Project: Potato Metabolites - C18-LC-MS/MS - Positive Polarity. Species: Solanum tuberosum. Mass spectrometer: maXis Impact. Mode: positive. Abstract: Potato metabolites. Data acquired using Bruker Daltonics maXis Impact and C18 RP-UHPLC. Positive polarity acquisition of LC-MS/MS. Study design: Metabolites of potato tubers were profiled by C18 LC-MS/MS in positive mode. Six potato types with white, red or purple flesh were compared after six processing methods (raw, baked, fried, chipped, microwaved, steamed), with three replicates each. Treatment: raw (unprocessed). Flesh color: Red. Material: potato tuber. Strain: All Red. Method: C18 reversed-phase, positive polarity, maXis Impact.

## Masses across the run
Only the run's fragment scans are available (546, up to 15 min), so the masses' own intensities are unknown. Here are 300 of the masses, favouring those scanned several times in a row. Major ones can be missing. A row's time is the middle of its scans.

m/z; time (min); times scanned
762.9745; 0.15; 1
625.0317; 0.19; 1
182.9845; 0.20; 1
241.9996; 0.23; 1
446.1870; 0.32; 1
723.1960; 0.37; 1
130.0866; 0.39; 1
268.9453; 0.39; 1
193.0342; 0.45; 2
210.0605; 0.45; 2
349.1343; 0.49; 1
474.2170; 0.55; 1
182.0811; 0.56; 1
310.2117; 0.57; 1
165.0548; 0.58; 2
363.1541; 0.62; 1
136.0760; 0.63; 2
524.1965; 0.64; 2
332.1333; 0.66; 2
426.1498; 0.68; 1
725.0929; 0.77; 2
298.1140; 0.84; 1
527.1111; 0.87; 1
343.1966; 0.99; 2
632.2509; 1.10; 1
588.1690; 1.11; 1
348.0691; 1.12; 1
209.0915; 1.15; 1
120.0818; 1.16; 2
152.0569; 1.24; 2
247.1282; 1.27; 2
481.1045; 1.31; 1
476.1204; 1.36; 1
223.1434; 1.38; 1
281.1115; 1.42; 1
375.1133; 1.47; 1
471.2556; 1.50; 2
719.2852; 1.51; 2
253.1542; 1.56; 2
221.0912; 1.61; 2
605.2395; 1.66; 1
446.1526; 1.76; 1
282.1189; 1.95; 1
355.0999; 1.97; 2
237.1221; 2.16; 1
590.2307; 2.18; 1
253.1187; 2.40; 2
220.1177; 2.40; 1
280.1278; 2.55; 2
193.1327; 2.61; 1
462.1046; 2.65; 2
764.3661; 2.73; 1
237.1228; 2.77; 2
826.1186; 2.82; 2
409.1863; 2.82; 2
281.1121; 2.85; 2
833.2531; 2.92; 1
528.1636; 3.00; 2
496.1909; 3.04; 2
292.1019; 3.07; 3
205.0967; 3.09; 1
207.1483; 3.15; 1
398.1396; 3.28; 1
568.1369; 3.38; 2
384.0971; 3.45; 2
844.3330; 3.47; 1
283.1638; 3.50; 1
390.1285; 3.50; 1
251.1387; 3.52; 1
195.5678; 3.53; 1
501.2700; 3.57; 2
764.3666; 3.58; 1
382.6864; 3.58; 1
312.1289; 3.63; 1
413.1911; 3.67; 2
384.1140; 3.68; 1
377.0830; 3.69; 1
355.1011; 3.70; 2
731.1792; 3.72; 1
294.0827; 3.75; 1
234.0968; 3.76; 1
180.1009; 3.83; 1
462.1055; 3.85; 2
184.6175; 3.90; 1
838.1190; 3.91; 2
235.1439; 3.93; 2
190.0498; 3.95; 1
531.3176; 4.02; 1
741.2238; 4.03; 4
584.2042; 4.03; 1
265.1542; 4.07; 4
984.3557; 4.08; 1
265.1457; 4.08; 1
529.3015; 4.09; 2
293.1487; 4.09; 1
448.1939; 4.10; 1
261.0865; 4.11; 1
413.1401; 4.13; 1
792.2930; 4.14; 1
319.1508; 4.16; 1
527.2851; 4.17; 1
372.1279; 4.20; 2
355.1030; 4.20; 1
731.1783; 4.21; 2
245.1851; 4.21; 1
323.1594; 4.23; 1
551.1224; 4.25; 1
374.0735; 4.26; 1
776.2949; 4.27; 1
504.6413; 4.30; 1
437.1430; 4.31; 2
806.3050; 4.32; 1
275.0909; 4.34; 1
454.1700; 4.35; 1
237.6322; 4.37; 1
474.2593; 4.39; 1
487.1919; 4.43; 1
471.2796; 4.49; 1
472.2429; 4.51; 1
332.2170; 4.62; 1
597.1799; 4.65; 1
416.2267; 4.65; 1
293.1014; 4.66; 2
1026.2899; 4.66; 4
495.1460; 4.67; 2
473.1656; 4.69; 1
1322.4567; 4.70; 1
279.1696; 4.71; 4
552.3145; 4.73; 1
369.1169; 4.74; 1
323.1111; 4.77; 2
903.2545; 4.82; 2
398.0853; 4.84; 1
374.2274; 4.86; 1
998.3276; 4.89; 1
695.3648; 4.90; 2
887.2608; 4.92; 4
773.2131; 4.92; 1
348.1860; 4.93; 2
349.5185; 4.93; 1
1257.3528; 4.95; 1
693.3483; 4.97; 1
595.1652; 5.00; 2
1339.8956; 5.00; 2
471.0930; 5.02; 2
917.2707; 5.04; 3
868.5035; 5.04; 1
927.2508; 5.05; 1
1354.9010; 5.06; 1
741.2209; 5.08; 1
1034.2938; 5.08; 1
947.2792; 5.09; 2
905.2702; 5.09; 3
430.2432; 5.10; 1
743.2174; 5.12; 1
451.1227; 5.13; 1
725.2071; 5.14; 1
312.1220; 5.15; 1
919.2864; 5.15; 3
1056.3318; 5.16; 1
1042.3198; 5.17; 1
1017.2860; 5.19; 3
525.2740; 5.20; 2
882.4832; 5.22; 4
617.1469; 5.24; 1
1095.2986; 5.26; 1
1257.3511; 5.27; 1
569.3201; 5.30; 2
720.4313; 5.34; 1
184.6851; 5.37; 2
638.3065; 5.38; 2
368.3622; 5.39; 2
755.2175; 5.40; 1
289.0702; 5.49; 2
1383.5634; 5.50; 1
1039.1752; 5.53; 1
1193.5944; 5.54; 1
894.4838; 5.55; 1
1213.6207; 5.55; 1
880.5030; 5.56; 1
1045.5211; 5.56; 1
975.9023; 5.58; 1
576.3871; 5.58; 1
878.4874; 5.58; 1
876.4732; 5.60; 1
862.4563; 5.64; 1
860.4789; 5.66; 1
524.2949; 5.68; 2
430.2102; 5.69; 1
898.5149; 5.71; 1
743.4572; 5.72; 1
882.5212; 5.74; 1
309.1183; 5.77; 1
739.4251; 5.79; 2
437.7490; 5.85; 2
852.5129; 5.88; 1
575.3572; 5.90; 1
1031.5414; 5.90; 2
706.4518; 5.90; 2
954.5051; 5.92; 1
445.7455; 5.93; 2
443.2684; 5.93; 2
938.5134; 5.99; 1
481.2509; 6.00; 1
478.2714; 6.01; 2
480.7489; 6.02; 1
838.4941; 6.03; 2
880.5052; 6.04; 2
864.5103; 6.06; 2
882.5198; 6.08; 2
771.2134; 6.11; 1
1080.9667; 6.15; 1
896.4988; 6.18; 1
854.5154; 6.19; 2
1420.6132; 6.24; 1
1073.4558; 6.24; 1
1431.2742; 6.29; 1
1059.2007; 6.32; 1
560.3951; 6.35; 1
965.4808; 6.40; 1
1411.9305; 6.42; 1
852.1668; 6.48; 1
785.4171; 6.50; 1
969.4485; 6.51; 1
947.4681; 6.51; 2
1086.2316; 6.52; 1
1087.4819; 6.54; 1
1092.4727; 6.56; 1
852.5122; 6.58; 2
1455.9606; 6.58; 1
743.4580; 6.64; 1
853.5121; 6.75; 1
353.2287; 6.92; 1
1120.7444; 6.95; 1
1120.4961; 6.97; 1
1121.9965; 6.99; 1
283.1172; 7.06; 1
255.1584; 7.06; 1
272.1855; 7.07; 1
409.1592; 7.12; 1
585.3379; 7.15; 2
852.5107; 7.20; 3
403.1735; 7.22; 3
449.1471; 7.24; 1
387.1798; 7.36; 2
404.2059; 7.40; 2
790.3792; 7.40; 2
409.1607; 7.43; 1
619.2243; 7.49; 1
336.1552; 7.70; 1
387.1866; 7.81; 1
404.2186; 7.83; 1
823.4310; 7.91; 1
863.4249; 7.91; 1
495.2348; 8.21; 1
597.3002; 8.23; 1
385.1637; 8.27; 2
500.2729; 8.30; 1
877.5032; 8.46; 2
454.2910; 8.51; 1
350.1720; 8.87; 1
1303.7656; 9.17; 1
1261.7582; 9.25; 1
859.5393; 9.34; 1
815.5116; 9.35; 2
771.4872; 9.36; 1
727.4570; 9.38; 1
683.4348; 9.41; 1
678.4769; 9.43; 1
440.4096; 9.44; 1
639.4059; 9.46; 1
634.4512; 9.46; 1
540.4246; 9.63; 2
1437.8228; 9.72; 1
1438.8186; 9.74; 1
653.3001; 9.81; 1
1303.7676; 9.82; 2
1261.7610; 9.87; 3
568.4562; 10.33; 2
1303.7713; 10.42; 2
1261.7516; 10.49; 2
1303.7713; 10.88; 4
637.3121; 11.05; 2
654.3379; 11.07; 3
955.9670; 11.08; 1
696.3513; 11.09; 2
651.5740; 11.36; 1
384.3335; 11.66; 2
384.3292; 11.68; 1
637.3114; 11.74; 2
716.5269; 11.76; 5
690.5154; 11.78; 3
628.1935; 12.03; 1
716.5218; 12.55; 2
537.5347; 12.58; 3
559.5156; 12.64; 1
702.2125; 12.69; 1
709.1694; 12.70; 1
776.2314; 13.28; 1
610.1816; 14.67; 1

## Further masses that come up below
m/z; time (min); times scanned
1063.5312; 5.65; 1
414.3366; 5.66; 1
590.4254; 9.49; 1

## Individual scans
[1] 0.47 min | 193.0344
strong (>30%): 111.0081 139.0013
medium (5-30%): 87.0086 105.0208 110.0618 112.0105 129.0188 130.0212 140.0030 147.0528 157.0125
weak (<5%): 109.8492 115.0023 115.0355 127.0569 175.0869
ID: [M+H]+ of C6H8O7, probably Citric acid, O=C(O)CC(O)(CC(=O)O)C(=O)O. Likely class: Carboxylic acids and derivatives. A better scan would help confirm this.
Chance of each structure for C6H8O7 [M+H]+:
  Citric acid, O=C(O)CC(O)(CC(=O)O)C(=O)O (81%)
  not listed (19%)
Annotated peaks:
  111.0081 = C5H3O3+
  115.0023 = C4H3O4+ (C2H6O3 lost)
  129.0188 = C5H5O4+ (CH2O2 + H2O lost)
  157.0125 = C6H5O5+ (2 H2O lost)

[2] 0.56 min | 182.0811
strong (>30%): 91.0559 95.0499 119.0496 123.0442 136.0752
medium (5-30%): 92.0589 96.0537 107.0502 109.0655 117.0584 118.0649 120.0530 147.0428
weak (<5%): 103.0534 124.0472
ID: [M+H]+ of Tyrosine (C9H11NO3); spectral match. NC(Cc1ccc(O)cc1)C(=O)O No standard was run, so an isomer is possible. (Organic acids and derivatives / Carboxylic acids and derivatives).
Annotated peaks:
  95.0499 = C6H7O+ (C3H5NO2 lost)
  103.0534 = C8H7+ (CH5NO3 lost)
  109.0655 = C7H9O+ (C2H3NO2 lost)
  118.0649 = C8H8N+ (CH2O2 + H2O lost)
  119.0496 = C8H7O+ (CH5NO2 lost)
  123.0442 = C7H7O2+ (C2H5NO lost)
  136.0752 = C8H10NO+ tyrosine immonium
  147.0428 = C9H7O2+ (H2O + NH3 lost)

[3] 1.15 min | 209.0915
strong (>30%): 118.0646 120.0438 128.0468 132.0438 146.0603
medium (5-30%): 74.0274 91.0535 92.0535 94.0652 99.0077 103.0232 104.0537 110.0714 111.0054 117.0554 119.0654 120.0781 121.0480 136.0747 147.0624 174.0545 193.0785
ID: Tentative: Kynurenine (C10H12N2O3, [M+H]+), Nc1ccccc1C(=O)CC(N)C(=O)O, or a close isomer. Compound class: Organic oxygen compounds > Organooxygen compounds.
Annotated peaks:
  91.0535 = C7H7+
  94.0652 = C6H8N+
  99.0077 = C4H3O3+
  117.0554 = C5H9O3+ (C5H4N2 lost)
  118.0646 = C8H8N+ (C2H5NO3 lost)
  120.0438 = C7H6NO+ (C3H7NO2 lost)
  132.0438 = C8H6NO+ (C2H7NO2 lost)
  136.0747 = C8H10NO+ (C2H3NO2 lost)
  146.0603 = C9H8NO+ (CH5NO2 lost)
  174.0545 = C10H8NO2+ (H2O + NH3 lost)

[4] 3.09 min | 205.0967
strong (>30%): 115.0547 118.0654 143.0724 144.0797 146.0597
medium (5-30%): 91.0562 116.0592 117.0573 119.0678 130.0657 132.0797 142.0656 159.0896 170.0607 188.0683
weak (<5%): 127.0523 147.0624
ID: C11H12N2O2, seen as [M+H]+. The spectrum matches Tryptophan, c1ccc2[nH]cc(CC(N)C(=O)O)c2c1 (MSI level 2). Class: Organoheterocyclic compounds / Indoles and derivatives.
Annotated peaks:
  115.0547 = C9H7+ (C2H6N2O2 lost)
  117.0573 = C8H7N+•
  118.0654 = C8H8N+ (C3H5NO2 lost)
  130.0657 = C9H8N+ indolylmethyl (quinolinium)
  132.0797 = C9H10N+ (C2H3NO2 lost)
  142.0656 = C10H8N+ (CH5NO2 lost)
  143.0724 = C10H9N+•
  144.0797 = C10H10N+ (CH3NO2 lost)
  146.0597 = C9H8NO+ (C2H5NO lost)
  170.0607 = C11H8NO+ (H2O + NH3 lost)

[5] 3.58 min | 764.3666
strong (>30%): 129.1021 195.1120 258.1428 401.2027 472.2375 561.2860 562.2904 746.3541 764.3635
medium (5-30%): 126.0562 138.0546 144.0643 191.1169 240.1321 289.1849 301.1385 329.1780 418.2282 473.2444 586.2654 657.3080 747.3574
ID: Tentatively CC(=O)NC1C(O)OC(CO)C(O)C1OC(C)C(=O)NC(C)C(=O)NC(CCC(=O)NC(CCCCN)C(=O)NC(C)C(=O)NC(C)C(=O)O)C(=O)O or a related isomer (C31H53N7O15, [M+H]+). Likely class: Polypeptides.
Annotated peaks:
  129.1021 = C6H13N2O+
  138.0546 = C7H8NO2+
  191.1169 = C11H15N2O+
  195.1120 = C10H15N2O2+
  473.2444 = C17H37N4O11+
  586.2654 = C20H40N7O13+
  657.3080 = C28H45N6O12+
  746.3541 = C31H52N7O14+ (H2O lost)
  764.3635 = C31H54N7O15+ (precursor)

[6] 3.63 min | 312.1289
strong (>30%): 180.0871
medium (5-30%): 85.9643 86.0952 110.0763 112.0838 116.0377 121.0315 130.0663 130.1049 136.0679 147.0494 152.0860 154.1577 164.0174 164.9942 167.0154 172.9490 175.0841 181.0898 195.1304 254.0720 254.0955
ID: Likely N2,N2-Dimethylguanosine, CN(C)c1nc2c(ncn2C2OC(CO)C(O)C2O)c(=O)[nH]1 or a close isomer (C12H17N5O5, [M+H]+). A better scan would help confirm this.
Chance of each structure for C12H17N5O5 [M+H]+:
  N2,N2-Dimethylguanosine, CN(C)c1nc2c(ncn2C2OC(CO)C(O)C2O)c(=O)[nH]1 (39%)
  CN(C)c1ncnc2c1ncn2OC1OC(CO)C(O)C1O (4%)
  not listed (57%)
Annotated peaks:
  180.0871 = C7H10N5O+

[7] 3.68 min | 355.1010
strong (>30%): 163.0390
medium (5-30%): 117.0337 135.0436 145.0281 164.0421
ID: Level 2: Chlorogenic Acid | C16H18O9 | [M+H]+ | O=C(C=Cc1ccc(O)c(O)c1)OC1CC(O)(C(=O)O)CC(O)C1O The spectrum does not separate it from Cryptochlorogenic acid (O=C(C=Cc1ccc(O)c(O)c1)OC1C(O)CC(O)(C(=O)O)CC1O). Belongs to Organooxygen compounds.
Annotated peaks:
  117.0337 = C8H5O+
  135.0436 = C8H7O2+
  145.0281 = C9H5O2+
  163.0390 = C9H7O3+

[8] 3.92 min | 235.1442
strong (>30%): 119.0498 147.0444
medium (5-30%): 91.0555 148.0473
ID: Formula C13H18N2O2, ion [M+H]+. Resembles Coumaroyl putrescin (NCCCCNC(=O)C=Cc1ccc(O)cc1) but not peak for peak; possibly an isomer. Class: Phenylpropanoids and polyketides > Cinnamic acids and derivatives.
Annotated peaks:
  119.0498 = C8H7O+
  147.0444 = C9H7O2+ (C4H12N2 lost)

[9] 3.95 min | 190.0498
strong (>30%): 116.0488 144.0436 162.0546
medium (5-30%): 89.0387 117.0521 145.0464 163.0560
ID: [M+H]+ of C10H7NO3, probably Kynurenic acid, O=C(O)c1cc(=O)c2ccccc2[nH]1. Likely class: Quinolines and derivatives.
Chance of each structure for C10H7NO3 [M+H]+:
  Kynurenic acid, O=C(O)c1cc(=O)c2ccccc2[nH]1 (77%)
  8-hydroxy-2-quinolinecarboxylic acid, O=C(O)c1ccc2cccc(O)c2n1 (5%)
  not listed (18%)
Annotated peaks:
  89.0387 = C7H5+
  116.0488 = C8H6N+ (C2H2O3 lost)
  144.0436 = C9H6NO+ (CH2O2 lost)
  162.0546 = C9H8NO2+ (CO lost)

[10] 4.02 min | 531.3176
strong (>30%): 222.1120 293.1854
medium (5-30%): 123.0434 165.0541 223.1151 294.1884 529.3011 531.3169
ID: [M+H]+ of C28H42N4O6, probably Kukoamine A, O=C(CCc1ccc(O)c(O)c1)NCCCNCCCCNCCCNC(=O)CCc1ccc(O)c(O)c1. Likely class: Phenols.
Chance of each structure for C28H42N4O6 [M+H]+:
  Kukoamine A, O=C(CCc1ccc(O)c(O)c1)NCCCNCCCCNCCCNC(=O)CCc1ccc(O)c(O)c1 (79%)
  Kukoamine B, NCCCN(CCCCNCCCNC(=O)CCc1ccc(O)c(O)c1)C(=O)CCc1ccc(O)c(O)c1 (14%)
  not listed (7%)
Annotated peaks:
  123.0434 = C7H7O2+
  165.0541 = C9H9O3+
  222.1120 = C12H16NO3+
  293.1854 = C16H25N2O3+
  531.3169 = C28H43N4O6+ (precursor)

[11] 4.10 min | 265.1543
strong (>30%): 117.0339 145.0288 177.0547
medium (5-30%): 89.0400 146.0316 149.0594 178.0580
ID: Level 2: Feruloylputrescine | C14H20N2O3 | [M+H]+ | C(N)CCCNC(=O)C=Cc1ccc(O)c(OC)c1. (Cinnamic acids and derivatives).
Annotated peaks:
  117.0339 = C8H5O+
  145.0288 = C9H5O2+
  149.0594 = C9H9O2+
  177.0547 = C10H9O3+ feruloyl acylium

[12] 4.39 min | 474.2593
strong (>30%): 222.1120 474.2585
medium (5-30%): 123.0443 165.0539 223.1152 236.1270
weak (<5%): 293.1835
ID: [M+H]+ of C25H35N3O6, probably Di-dihydrocaffeoyl spermidine, O=C(CCc1ccc(O)c(O)c1)NCCCCNCCCNC(=O)CCc1ccc(O)c(O)c1. Likely class: Phenols.
Chance of each structure for C25H35N3O6 [M+H]+:
  Di-dihydrocaffeoyl spermidine, O=C(CCc1ccc(O)c(O)c1)NCCCCNCCCNC(=O)CCc1ccc(O)c(O)c1 (80%)
  NCCCCN(CCCNC(=O)CCc1ccc(O)c(O)c1)C(=O)CCc1ccc(O)c(O)c1 (6%)
  NCCCNCCCCN(C(=O)CCc1ccc(O)c(O)c1)C(=O)CCc1ccc(O)c(O)c1 (3%)
  NCCCN(CCCCNC(=O)CCc1ccc(O)c(O)c1)C(=O)CCc1ccc(O)c(O)c1 (3%)
  not listed (8%)
Annotated peaks:
  123.0443 = C7H7O2+
  165.0539 = C9H9O3+
  222.1120 = C12H16NO3+
  236.1270 = C13H18NO3+
  474.2585 = C25H36N3O6+ (precursor)

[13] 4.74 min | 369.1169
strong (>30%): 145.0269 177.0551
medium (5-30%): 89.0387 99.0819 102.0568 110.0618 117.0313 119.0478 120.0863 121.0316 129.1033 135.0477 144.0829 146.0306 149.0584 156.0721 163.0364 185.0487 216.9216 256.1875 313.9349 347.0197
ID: Tentatively 3-O-Feruloylquinic acid, COc1cc(C=CC(=O)OC2CC(O)(C(=O)O)CC(O)C2O)ccc1O or a related isomer (C17H20O9, [M+H]+).

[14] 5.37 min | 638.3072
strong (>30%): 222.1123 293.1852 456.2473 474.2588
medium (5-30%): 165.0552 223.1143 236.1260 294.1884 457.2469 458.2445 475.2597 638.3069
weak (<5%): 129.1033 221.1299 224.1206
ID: [M+H]+ of C34H43N3O9; best candidate, uncertain: O=C(CCc1ccc(O)c(O)c1)NCCCCN(CCCNC(=O)CCc1ccc(O)c(O)c1)C(=O)CCc1ccc(O)c(O)c1. Likely class: Phenols.
Chance of each structure for C34H43N3O9 [M+H]+:
  O=C(CCc1ccc(O)c(O)c1)NCCCCN(CCCNC(=O)CCc1ccc(O)c(O)c1)C(=O)CCc1ccc(O)c(O)c1 (58%)
  not listed (42%)
Annotated peaks:
  165.0552 = C9H9O3+
  222.1123 = C12H16NO3+
  293.1852 = C16H25N2O3+
  456.2473 = C25H34N3O5+
  457.2469 = C29H33N2O3+
  458.2445 = C28H32N3O3+
  474.2588 = C25H36N3O6+
  638.3069 = C34H44N3O9+ (precursor)

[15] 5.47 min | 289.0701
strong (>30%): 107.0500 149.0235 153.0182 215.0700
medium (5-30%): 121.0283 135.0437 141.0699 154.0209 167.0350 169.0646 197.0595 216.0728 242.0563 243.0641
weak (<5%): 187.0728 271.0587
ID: [M+H]+ of Dihydrokaempferol (C15H12O6); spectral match. O=C1c2c(O)cc(O)cc2OC(c2ccc(O)cc2)C1O Alternative with the same formula: O=C1C(O)c2c(O)cc(O)cc2OC1c1ccc(O)cc1. Compound class: Phenylpropanoids and polyketides > Flavonoids.
Annotated peaks:
  121.0283 = C7H5O2+
  135.0437 = C8H7O2+
  149.0235 = C8H5O3+
  153.0182 = C7H5O4+
  169.0646 = C12H9O+
  197.0595 = C13H9O2+ (C2H4O4 lost)
  215.0700 = C13H11O3+ (C2H2O3 lost)
  243.0641 = C14H11O4+ (CH2O2 lost)
  271.0587 = C15H11O5+ (H2O lost)

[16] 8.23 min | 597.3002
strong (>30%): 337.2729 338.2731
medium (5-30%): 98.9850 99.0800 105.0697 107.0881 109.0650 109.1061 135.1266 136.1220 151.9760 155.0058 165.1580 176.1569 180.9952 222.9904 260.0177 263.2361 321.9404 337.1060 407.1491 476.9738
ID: Tentatively the lipid LPI 18:2 (C27H49O12P, [M+H]+). A better scan would help confirm this.
Annotated peaks:
  99.0800 = C6H11O+
  105.0697 = C8H9+
  109.0650 = C7H9O+
  263.2361 = C18H31O+
  337.1060 = C13H22O8P+
  337.2729 = C21H37O3+

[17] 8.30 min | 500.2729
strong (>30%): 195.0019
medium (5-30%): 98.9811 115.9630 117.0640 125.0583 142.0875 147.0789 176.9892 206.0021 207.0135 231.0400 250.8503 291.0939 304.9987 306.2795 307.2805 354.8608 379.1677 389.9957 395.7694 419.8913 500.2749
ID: Tentatively the lipid LPE 18:2 (C23H44NO7P, [M+Na]+).
Annotated peaks:
  195.0019 = C3H9NaO6P+
  306.2795 = C20H36NO+
  500.2749 = C23H44NNaO7P+ (precursor)

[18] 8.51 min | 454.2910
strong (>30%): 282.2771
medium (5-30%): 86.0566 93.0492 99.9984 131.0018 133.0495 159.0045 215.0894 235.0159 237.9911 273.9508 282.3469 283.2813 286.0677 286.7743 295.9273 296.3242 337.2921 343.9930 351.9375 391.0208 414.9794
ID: Likely GPNAE 16:0, CCCCCCCCCCCCCCCC(=O)NCCOP(=O)(O)OCC(O)CO or a close isomer (C21H44NO7P, [M+H]+). Likely class: Glycerophospholipids.
Chance of each structure for C21H44NO7P [M+H]+:
  GPNAE 16:0, CCCCCCCCCCCCCCCC(=O)NCCOP(=O)(O)OCC(O)CO (45%)
  not listed (55%)
Annotated peaks:
  133.0495 = C5H9O4+
  159.0045 = C2H8O6P+
  282.2771 = C18H36NO+

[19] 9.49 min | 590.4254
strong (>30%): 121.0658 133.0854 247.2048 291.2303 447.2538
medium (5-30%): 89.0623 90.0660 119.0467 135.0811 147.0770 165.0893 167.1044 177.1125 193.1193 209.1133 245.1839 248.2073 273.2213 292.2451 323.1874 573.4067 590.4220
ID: [M+NH4]+ of C31H56O9, probably CCCCCCCCCc1ccc(OCCOCCOCCOCCOCCOCCOCCOCCO)cc1.

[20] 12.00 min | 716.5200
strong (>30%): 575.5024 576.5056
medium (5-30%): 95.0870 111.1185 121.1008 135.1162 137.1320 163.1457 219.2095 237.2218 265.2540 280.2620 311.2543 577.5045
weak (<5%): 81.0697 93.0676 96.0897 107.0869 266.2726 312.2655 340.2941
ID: Lipid: PE 34:2 (C39H74NO8P, [M+H]+). Sum composition; the individual chains are not resolved.
Annotated peaks:
  81.0697 = C6H9+
  121.1008 = C9H13+
  135.1162 = C10H15+
  137.1320 = C10H17+
  219.2095 = C16H27+
  237.2218 = C16H29O+
  280.2620 = C18H34NO+
  575.5024 = C37H67O4+

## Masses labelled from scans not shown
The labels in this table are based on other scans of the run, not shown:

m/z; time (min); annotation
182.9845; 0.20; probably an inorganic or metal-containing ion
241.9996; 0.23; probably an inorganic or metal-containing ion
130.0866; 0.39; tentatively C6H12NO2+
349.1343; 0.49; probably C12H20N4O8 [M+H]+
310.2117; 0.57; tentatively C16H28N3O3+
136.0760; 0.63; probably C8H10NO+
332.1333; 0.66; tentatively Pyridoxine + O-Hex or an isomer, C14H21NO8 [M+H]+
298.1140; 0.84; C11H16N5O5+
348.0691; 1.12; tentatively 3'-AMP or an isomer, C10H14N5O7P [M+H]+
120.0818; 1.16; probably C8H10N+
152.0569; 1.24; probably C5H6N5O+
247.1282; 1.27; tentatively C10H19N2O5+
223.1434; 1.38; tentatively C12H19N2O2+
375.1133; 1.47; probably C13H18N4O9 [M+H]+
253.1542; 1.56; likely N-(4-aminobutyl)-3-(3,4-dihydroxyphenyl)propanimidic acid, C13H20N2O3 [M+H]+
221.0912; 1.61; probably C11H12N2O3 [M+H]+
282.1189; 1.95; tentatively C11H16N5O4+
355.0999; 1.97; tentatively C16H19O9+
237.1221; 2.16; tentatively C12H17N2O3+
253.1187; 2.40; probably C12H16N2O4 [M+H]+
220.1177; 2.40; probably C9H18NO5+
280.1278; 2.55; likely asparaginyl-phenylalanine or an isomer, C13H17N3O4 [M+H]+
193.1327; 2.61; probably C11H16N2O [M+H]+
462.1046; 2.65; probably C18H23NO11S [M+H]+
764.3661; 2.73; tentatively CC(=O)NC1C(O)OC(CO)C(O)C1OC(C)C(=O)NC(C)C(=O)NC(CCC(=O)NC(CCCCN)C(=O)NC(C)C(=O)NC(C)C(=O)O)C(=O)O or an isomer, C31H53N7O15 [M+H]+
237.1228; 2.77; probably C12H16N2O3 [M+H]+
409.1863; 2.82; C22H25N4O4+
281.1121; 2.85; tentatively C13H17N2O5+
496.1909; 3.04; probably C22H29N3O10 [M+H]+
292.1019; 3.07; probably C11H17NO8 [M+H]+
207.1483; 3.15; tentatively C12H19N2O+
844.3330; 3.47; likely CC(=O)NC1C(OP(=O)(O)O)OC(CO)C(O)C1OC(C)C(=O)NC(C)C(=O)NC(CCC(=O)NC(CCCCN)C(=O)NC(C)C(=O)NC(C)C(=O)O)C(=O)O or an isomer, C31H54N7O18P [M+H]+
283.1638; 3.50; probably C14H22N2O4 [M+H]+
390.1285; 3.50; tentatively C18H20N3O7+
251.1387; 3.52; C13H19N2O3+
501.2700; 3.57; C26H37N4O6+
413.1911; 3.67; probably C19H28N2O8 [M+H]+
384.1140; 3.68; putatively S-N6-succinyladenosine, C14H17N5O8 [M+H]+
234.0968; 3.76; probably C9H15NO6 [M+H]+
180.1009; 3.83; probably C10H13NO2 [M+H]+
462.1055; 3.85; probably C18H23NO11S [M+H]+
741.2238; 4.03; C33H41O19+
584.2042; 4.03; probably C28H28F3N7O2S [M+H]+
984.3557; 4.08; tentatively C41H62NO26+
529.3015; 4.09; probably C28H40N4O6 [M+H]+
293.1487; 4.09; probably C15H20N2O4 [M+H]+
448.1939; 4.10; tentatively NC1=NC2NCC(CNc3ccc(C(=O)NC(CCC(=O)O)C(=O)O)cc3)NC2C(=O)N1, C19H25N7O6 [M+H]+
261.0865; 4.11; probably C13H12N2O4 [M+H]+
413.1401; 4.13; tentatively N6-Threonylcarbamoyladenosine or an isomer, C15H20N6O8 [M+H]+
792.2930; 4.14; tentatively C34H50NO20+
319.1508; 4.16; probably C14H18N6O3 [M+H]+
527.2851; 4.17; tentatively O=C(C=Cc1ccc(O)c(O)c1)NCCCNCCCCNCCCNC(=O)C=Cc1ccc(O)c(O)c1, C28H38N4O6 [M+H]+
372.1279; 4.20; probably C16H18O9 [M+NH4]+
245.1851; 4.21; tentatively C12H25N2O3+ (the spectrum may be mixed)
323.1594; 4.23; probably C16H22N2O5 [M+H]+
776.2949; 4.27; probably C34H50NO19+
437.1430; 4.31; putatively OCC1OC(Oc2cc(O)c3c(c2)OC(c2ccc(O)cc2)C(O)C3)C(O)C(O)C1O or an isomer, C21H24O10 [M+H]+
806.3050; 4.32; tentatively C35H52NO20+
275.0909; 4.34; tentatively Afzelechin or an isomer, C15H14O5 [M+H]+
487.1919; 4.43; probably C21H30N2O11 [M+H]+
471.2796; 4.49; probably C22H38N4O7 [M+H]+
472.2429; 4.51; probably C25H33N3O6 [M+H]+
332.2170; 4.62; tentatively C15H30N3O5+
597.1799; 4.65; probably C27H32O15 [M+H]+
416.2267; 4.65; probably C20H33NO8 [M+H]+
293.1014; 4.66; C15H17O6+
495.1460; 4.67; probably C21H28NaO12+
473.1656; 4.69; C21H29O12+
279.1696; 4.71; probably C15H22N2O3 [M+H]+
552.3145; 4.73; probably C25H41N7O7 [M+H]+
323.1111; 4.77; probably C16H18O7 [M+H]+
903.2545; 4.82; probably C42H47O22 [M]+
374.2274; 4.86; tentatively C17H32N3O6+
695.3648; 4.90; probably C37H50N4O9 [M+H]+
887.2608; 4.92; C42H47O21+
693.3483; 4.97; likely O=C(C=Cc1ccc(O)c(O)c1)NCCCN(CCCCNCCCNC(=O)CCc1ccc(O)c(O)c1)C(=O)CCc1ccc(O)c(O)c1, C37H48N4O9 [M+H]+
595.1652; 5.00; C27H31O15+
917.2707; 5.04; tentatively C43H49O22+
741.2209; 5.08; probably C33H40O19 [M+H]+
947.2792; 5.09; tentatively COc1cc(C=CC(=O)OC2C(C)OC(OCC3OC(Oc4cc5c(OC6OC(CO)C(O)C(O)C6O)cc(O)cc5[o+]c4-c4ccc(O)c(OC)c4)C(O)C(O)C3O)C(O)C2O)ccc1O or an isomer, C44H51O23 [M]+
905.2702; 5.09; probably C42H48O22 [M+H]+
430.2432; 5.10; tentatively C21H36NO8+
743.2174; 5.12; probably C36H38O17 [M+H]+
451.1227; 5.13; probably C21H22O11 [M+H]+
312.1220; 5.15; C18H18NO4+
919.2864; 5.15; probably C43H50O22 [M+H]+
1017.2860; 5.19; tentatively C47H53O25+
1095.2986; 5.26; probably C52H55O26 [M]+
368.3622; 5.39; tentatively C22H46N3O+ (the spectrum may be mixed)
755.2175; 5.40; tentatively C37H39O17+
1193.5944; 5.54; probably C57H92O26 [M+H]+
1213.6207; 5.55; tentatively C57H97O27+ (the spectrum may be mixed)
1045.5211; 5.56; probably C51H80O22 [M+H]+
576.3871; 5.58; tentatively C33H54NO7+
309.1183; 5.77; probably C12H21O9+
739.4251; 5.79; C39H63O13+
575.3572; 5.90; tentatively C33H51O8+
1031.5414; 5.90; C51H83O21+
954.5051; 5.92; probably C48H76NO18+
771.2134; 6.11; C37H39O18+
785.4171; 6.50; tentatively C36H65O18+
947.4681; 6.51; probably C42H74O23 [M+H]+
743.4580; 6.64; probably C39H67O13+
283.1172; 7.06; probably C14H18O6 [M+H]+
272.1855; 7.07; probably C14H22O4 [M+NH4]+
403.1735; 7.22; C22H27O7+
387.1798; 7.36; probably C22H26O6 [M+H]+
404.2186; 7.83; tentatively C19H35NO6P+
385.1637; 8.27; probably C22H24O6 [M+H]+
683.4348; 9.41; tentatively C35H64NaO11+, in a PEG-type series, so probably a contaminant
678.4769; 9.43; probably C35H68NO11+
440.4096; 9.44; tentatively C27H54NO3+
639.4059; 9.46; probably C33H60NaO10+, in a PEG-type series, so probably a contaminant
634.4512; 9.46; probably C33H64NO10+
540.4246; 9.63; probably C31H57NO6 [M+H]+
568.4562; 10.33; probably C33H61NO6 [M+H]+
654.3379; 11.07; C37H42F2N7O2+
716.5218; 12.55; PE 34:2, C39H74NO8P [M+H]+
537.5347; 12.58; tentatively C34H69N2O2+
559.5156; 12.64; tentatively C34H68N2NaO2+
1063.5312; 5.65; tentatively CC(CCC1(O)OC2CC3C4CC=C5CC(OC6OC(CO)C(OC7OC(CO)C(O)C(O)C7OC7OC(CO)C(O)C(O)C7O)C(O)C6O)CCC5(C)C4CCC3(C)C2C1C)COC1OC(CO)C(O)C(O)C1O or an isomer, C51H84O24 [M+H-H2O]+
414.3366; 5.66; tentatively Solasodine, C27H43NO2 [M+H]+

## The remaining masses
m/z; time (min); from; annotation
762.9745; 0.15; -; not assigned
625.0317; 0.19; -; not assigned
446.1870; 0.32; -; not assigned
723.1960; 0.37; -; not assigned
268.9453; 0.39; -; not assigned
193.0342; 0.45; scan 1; likely Citric acid, C6H8O7 [M+H]+
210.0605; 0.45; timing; probably [M+NH4]+ of the molecule that gives 193.0342 (likely Citric acid)
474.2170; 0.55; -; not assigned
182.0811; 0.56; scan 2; putatively Tyrosine, C9H11NO3 [M+H]+
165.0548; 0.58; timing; probably [M+H-NH3]+ of the molecule that gives 182.0811 (putatively Tyrosine)
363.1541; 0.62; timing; probably [2M+H]+ of the molecule that gives 182.0811 (putatively Tyrosine)
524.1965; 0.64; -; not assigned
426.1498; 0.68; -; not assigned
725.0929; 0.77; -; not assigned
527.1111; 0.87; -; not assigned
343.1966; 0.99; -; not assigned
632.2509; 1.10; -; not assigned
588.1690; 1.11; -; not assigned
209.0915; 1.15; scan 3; tentatively Kynurenine or an isomer, C10H12N2O3 [M+H]+
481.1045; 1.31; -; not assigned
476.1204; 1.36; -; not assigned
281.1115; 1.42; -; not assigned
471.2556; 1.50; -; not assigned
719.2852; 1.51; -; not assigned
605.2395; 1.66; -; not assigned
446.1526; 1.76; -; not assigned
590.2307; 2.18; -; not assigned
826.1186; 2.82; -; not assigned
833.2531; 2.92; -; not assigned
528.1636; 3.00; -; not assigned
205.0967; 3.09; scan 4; putatively Tryptophan, C11H12N2O2 [M+H]+
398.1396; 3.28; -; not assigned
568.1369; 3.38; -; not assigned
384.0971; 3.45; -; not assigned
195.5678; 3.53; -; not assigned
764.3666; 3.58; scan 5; tentatively CC(=O)NC1C(O)OC(CO)C(O)C1OC(C)C(=O)NC(C)C(=O)NC(CCC(=O)NC(CCCCN)C(=O)NC(C)C(=O)NC(C)C(=O)O)C(=O)O or an isomer, C31H53N7O15 [M+H]+
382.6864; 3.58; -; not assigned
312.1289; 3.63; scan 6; likely N2,N2-Dimethylguanosine or an isomer, C12H17N5O5 [M+H]+
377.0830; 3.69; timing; probably [M+Na]+ of the molecule that gives 355.1011 (putatively Chlorogenic Acid or an isomer)
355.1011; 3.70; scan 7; putatively Chlorogenic Acid or an isomer, C16H18O9 [M+H]+
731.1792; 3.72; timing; probably [2M+Na]+ of the molecule that gives 355.1011 (putatively Chlorogenic Acid or an isomer)
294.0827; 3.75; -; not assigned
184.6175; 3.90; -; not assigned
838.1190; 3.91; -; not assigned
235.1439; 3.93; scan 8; tentatively Coumaroyl putrescin or an isomer, C13H18N2O2 [M+H]+
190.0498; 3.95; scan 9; likely Kynurenic acid, C10H7NO3 [M+H]+
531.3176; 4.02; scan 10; likely Kukoamine A, C28H42N4O6 [M+H]+
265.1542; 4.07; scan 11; putatively Feruloylputrescine, C14H20N2O3 [M+H]+
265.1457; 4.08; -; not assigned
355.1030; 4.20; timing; probably [M+H]+ of the molecule that gives 372.1279 (C16H18O9)
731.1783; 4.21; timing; probably [2M+Na]+ of the molecule that gives 372.1279 (C16H18O9)
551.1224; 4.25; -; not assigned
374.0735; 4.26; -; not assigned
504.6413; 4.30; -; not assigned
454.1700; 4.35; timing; probably [M+NH4]+ of the molecule that gives 437.1430 (C21H24O10)
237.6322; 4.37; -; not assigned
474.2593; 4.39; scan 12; likely Di-dihydrocaffeoyl spermidine, C25H35N3O6 [M+H]+
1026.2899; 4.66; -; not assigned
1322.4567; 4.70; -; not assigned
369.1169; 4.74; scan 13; tentatively 3-O-Feruloylquinic acid or an isomer, C17H20O9 [M+H]+
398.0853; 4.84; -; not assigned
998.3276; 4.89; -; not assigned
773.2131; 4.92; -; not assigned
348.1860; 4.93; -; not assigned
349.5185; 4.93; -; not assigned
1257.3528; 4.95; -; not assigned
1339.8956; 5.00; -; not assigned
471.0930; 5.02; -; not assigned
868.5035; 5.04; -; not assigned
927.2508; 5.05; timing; probably [M+Na]+ of the molecule that gives 905.2702 (C42H48O22)
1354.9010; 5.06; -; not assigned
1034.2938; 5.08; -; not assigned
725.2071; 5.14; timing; probably [M+H-H2O]+ of the molecule that gives 743.2174 (C36H38O17)
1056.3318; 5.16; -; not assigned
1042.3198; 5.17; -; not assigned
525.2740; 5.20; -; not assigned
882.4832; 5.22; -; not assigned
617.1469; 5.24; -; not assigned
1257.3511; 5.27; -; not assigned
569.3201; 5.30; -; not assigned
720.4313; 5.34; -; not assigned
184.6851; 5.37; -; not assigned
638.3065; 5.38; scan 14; tentatively O=C(CCc1ccc(O)c(O)c1)NCCCCN(CCCNC(=O)CCc1ccc(O)c(O)c1)C(=O)CCc1ccc(O)c(O)c1, C34H43N3O9 [M+H]+
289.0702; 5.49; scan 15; putatively Dihydrokaempferol or an isomer, C15H12O6 [M+H]+
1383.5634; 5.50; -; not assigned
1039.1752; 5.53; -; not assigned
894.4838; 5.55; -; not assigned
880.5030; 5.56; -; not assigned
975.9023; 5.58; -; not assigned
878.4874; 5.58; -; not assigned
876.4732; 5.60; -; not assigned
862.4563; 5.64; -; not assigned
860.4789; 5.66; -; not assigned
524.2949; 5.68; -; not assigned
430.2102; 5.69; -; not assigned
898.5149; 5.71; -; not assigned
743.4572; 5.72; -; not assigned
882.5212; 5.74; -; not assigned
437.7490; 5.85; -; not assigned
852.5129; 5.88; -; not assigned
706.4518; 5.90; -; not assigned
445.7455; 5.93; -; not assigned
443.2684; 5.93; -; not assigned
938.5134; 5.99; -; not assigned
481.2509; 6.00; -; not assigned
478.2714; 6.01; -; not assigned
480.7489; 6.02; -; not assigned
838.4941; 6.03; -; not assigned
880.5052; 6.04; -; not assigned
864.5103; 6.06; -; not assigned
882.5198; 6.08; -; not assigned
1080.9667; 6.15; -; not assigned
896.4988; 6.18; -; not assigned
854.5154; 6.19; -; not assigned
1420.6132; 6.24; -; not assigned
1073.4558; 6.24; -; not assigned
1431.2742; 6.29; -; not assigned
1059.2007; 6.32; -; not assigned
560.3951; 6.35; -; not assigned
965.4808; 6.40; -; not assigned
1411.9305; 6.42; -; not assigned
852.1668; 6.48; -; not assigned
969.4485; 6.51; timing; probably [M+Na]+ of the molecule that gives 947.4681 (C42H74O23)
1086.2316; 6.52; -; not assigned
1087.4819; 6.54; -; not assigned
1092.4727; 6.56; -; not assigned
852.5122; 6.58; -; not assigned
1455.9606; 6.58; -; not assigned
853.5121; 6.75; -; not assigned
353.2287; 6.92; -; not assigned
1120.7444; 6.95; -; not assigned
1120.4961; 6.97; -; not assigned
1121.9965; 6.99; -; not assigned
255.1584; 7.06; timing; probably [M+H]+ of the molecule that gives 272.1855 (C14H22O4)
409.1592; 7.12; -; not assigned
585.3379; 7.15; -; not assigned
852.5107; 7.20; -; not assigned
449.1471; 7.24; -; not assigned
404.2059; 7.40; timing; probably [M+NH4]+ of the molecule that gives 387.1798 (C22H26O6)
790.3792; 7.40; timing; probably [2M+NH4]+ of the molecule that gives 387.1798 (C22H26O6)
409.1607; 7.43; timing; probably [M+Na]+ of the molecule that gives 387.1798 (C22H26O6)
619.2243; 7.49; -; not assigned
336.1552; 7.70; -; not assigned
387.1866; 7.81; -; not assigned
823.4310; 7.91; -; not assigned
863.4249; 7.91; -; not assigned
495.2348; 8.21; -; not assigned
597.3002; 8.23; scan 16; tentatively LPI 18:2, C27H49O12P [M+H]+
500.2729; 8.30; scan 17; tentatively LPE 18:2, C23H44NO7P [M+Na]+
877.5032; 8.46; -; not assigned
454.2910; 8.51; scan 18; likely GPNAE 16:0 or an isomer, C21H44NO7P [M+H]+
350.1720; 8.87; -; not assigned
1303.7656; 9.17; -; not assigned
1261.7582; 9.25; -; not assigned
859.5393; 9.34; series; likely an ethoxylated polymer, in a series with steps of C2H4O
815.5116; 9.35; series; likely an ethoxylated polymer, in a series with steps of C2H4O
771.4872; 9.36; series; likely an ethoxylated polymer, in a series with steps of C2H4O
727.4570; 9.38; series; likely an ethoxylated polymer, in a series with steps of C2H4O
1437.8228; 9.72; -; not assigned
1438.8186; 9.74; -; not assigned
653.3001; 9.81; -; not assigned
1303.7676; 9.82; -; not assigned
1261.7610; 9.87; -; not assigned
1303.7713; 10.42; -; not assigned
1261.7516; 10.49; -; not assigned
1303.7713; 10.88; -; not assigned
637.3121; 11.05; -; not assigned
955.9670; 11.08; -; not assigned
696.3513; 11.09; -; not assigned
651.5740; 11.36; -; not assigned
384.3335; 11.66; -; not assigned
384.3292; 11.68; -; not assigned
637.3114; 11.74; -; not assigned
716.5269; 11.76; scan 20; PE 34:2, C39H74NO8P [M+H]+
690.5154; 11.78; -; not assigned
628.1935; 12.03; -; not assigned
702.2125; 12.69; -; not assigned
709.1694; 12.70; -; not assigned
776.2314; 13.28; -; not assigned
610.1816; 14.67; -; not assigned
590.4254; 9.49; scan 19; likely CCCCCCCCCc1ccc(OCCOCCOCCOCCOCCOCCOCCOCCO)cc1, C31H56O9 [M+NH4]+, usually a lab contaminant

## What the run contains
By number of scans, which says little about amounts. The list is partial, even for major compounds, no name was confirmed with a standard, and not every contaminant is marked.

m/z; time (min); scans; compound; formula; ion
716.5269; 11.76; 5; PE 34:2; C39H74NO8P; [M+H]+
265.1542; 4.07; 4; putatively Feruloylputrescine; C14H20N2O3; [M+H]+
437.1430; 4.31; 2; putatively OCC1OC(Oc2cc(O)c3c(c2)OC(c2ccc(O)cc2)C(O)C3)C(O)C(O)C1O or an isomer; C21H24O10; [M+H]+
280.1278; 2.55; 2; likely asparaginyl-phenylalanine or an isomer; C13H17N3O4; [M+H]+
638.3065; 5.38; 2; tentatively O=C(CCc1ccc(O)c(O)c1)NCCCCN(CCCNC(=O)CCc1ccc(O)c(O)c1)C(=O)CCc1ccc(O)c(O)c1; C34H43N3O9; [M+H]+
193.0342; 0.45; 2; likely Citric acid; C6H8O7; [M+H]+
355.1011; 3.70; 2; putatively Chlorogenic Acid or an isomer; C16H18O9; [M+H]+
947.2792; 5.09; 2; tentatively COc1cc(C=CC(=O)OC2C(C)OC(OCC3OC(Oc4cc5c(OC6OC(CO)C(O)C(O)C6O)cc(O)cc5[o+]c4-c4ccc(O)c(OC)c4)C(O)C(O)C3O)C(O)C2O)ccc1O or an isomer; C44H51O23; [M]+
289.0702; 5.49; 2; putatively Dihydrokaempferol or an isomer; C15H12O6; [M+H]+
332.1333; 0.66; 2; tentatively Pyridoxine + O-Hex or an isomer; C14H21NO8; [M+H]+
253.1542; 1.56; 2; likely N-(4-aminobutyl)-3-(3,4-dihydroxyphenyl)propanimidic acid; C13H20N2O3; [M+H]+
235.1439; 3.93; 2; tentatively Coumaroyl putrescin or an isomer; C13H18N2O2; [M+H]+
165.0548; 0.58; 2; putatively Tyrosine; C9H11NO3; probably [M+H-NH3]+
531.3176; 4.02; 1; likely Kukoamine A; C28H42N4O6; [M+H]+
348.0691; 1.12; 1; tentatively 3'-AMP or an isomer; C10H14N5O7P; [M+H]+
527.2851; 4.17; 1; tentatively O=C(C=Cc1ccc(O)c(O)c1)NCCCNCCCCNCCCNC(=O)C=Cc1ccc(O)c(O)c1; C28H38N4O6; [M+H]+
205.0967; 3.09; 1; putatively Tryptophan; C11H12N2O2; [M+H]+
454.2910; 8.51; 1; likely GPNAE 16:0 or an isomer; C21H44NO7P; [M+H]+
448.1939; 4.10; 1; tentatively NC1=NC2NCC(CNc3ccc(C(=O)NC(CCC(=O)O)C(=O)O)cc3)NC2C(=O)N1; C19H25N7O6; [M+H]+
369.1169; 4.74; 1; tentatively 3-O-Feruloylquinic acid or an isomer; C17H20O9; [M+H]+
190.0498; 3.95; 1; likely Kynurenic acid; C10H7NO3; [M+H]+
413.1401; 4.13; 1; tentatively N6-Threonylcarbamoyladenosine or an isomer; C15H20N6O8; [M+H]+
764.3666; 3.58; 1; tentatively CC(=O)NC1C(O)OC(CO)C(O)C1OC(C)C(=O)NC(C)C(=O)NC(CCC(=O)NC(CCCCN)C(=O)NC(C)C(=O)NC(C)C(=O)O)C(=O)O or an isomer; C31H53N7O15; [M+H]+
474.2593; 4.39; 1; likely Di-dihydrocaffeoyl spermidine; C25H35N3O6; [M+H]+
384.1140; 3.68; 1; putatively S-N6-succinyladenosine; C14H17N5O8; [M+H]+
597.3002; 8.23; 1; tentatively LPI 18:2; C27H49O12P; [M+H]+
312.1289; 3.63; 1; likely N2,N2-Dimethylguanosine or an isomer; C12H17N5O5; [M+H]+
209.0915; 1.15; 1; tentatively Kynurenine or an isomer; C10H12N2O3; [M+H]+
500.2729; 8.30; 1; tentatively LPE 18:2; C23H44NO7P; [M+Na]+
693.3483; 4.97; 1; likely O=C(C=Cc1ccc(O)c(O)c1)NCCCN(CCCCNCCCNC(=O)CCc1ccc(O)c(O)c1)C(=O)CCc1ccc(O)c(O)c1; C37H48N4O9; [M+H]+
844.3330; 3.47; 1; likely CC(=O)NC1C(OP(=O)(O)O)OC(CO)C(O)C1OC(C)C(=O)NC(C)C(=O)NC(CCC(=O)NC(CCCCN)C(=O)NC(C)C(=O)NC(C)C(=O)O)C(=O)O or an isomer; C31H54N7O18P; [M+H]+
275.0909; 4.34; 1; tentatively Afzelechin or an isomer; C15H14O5; [M+H]+
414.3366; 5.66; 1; tentatively Solasodine; C27H43NO2; [M+H]+
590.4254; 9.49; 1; likely CCCCCCCCCc1ccc(OCCOCCOCCOCCOCCOCCOCCOCCO)cc1, usually a lab contaminant; C31H56O9; [M+NH4]+
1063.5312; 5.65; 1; tentatively CC(CCC1(O)OC2CC3C4CC=C5CC(OC6OC(CO)C(OC7OC(CO)C(O)C(O)C7OC7OC(CO)C(O)C(O)C7O)C(O)C6O)CCC5(C)C4CCC3(C)C2C1C)COC1OC(CO)C(O)C(O)C1O or an isomer; C51H84O24; [M+H-H2O]+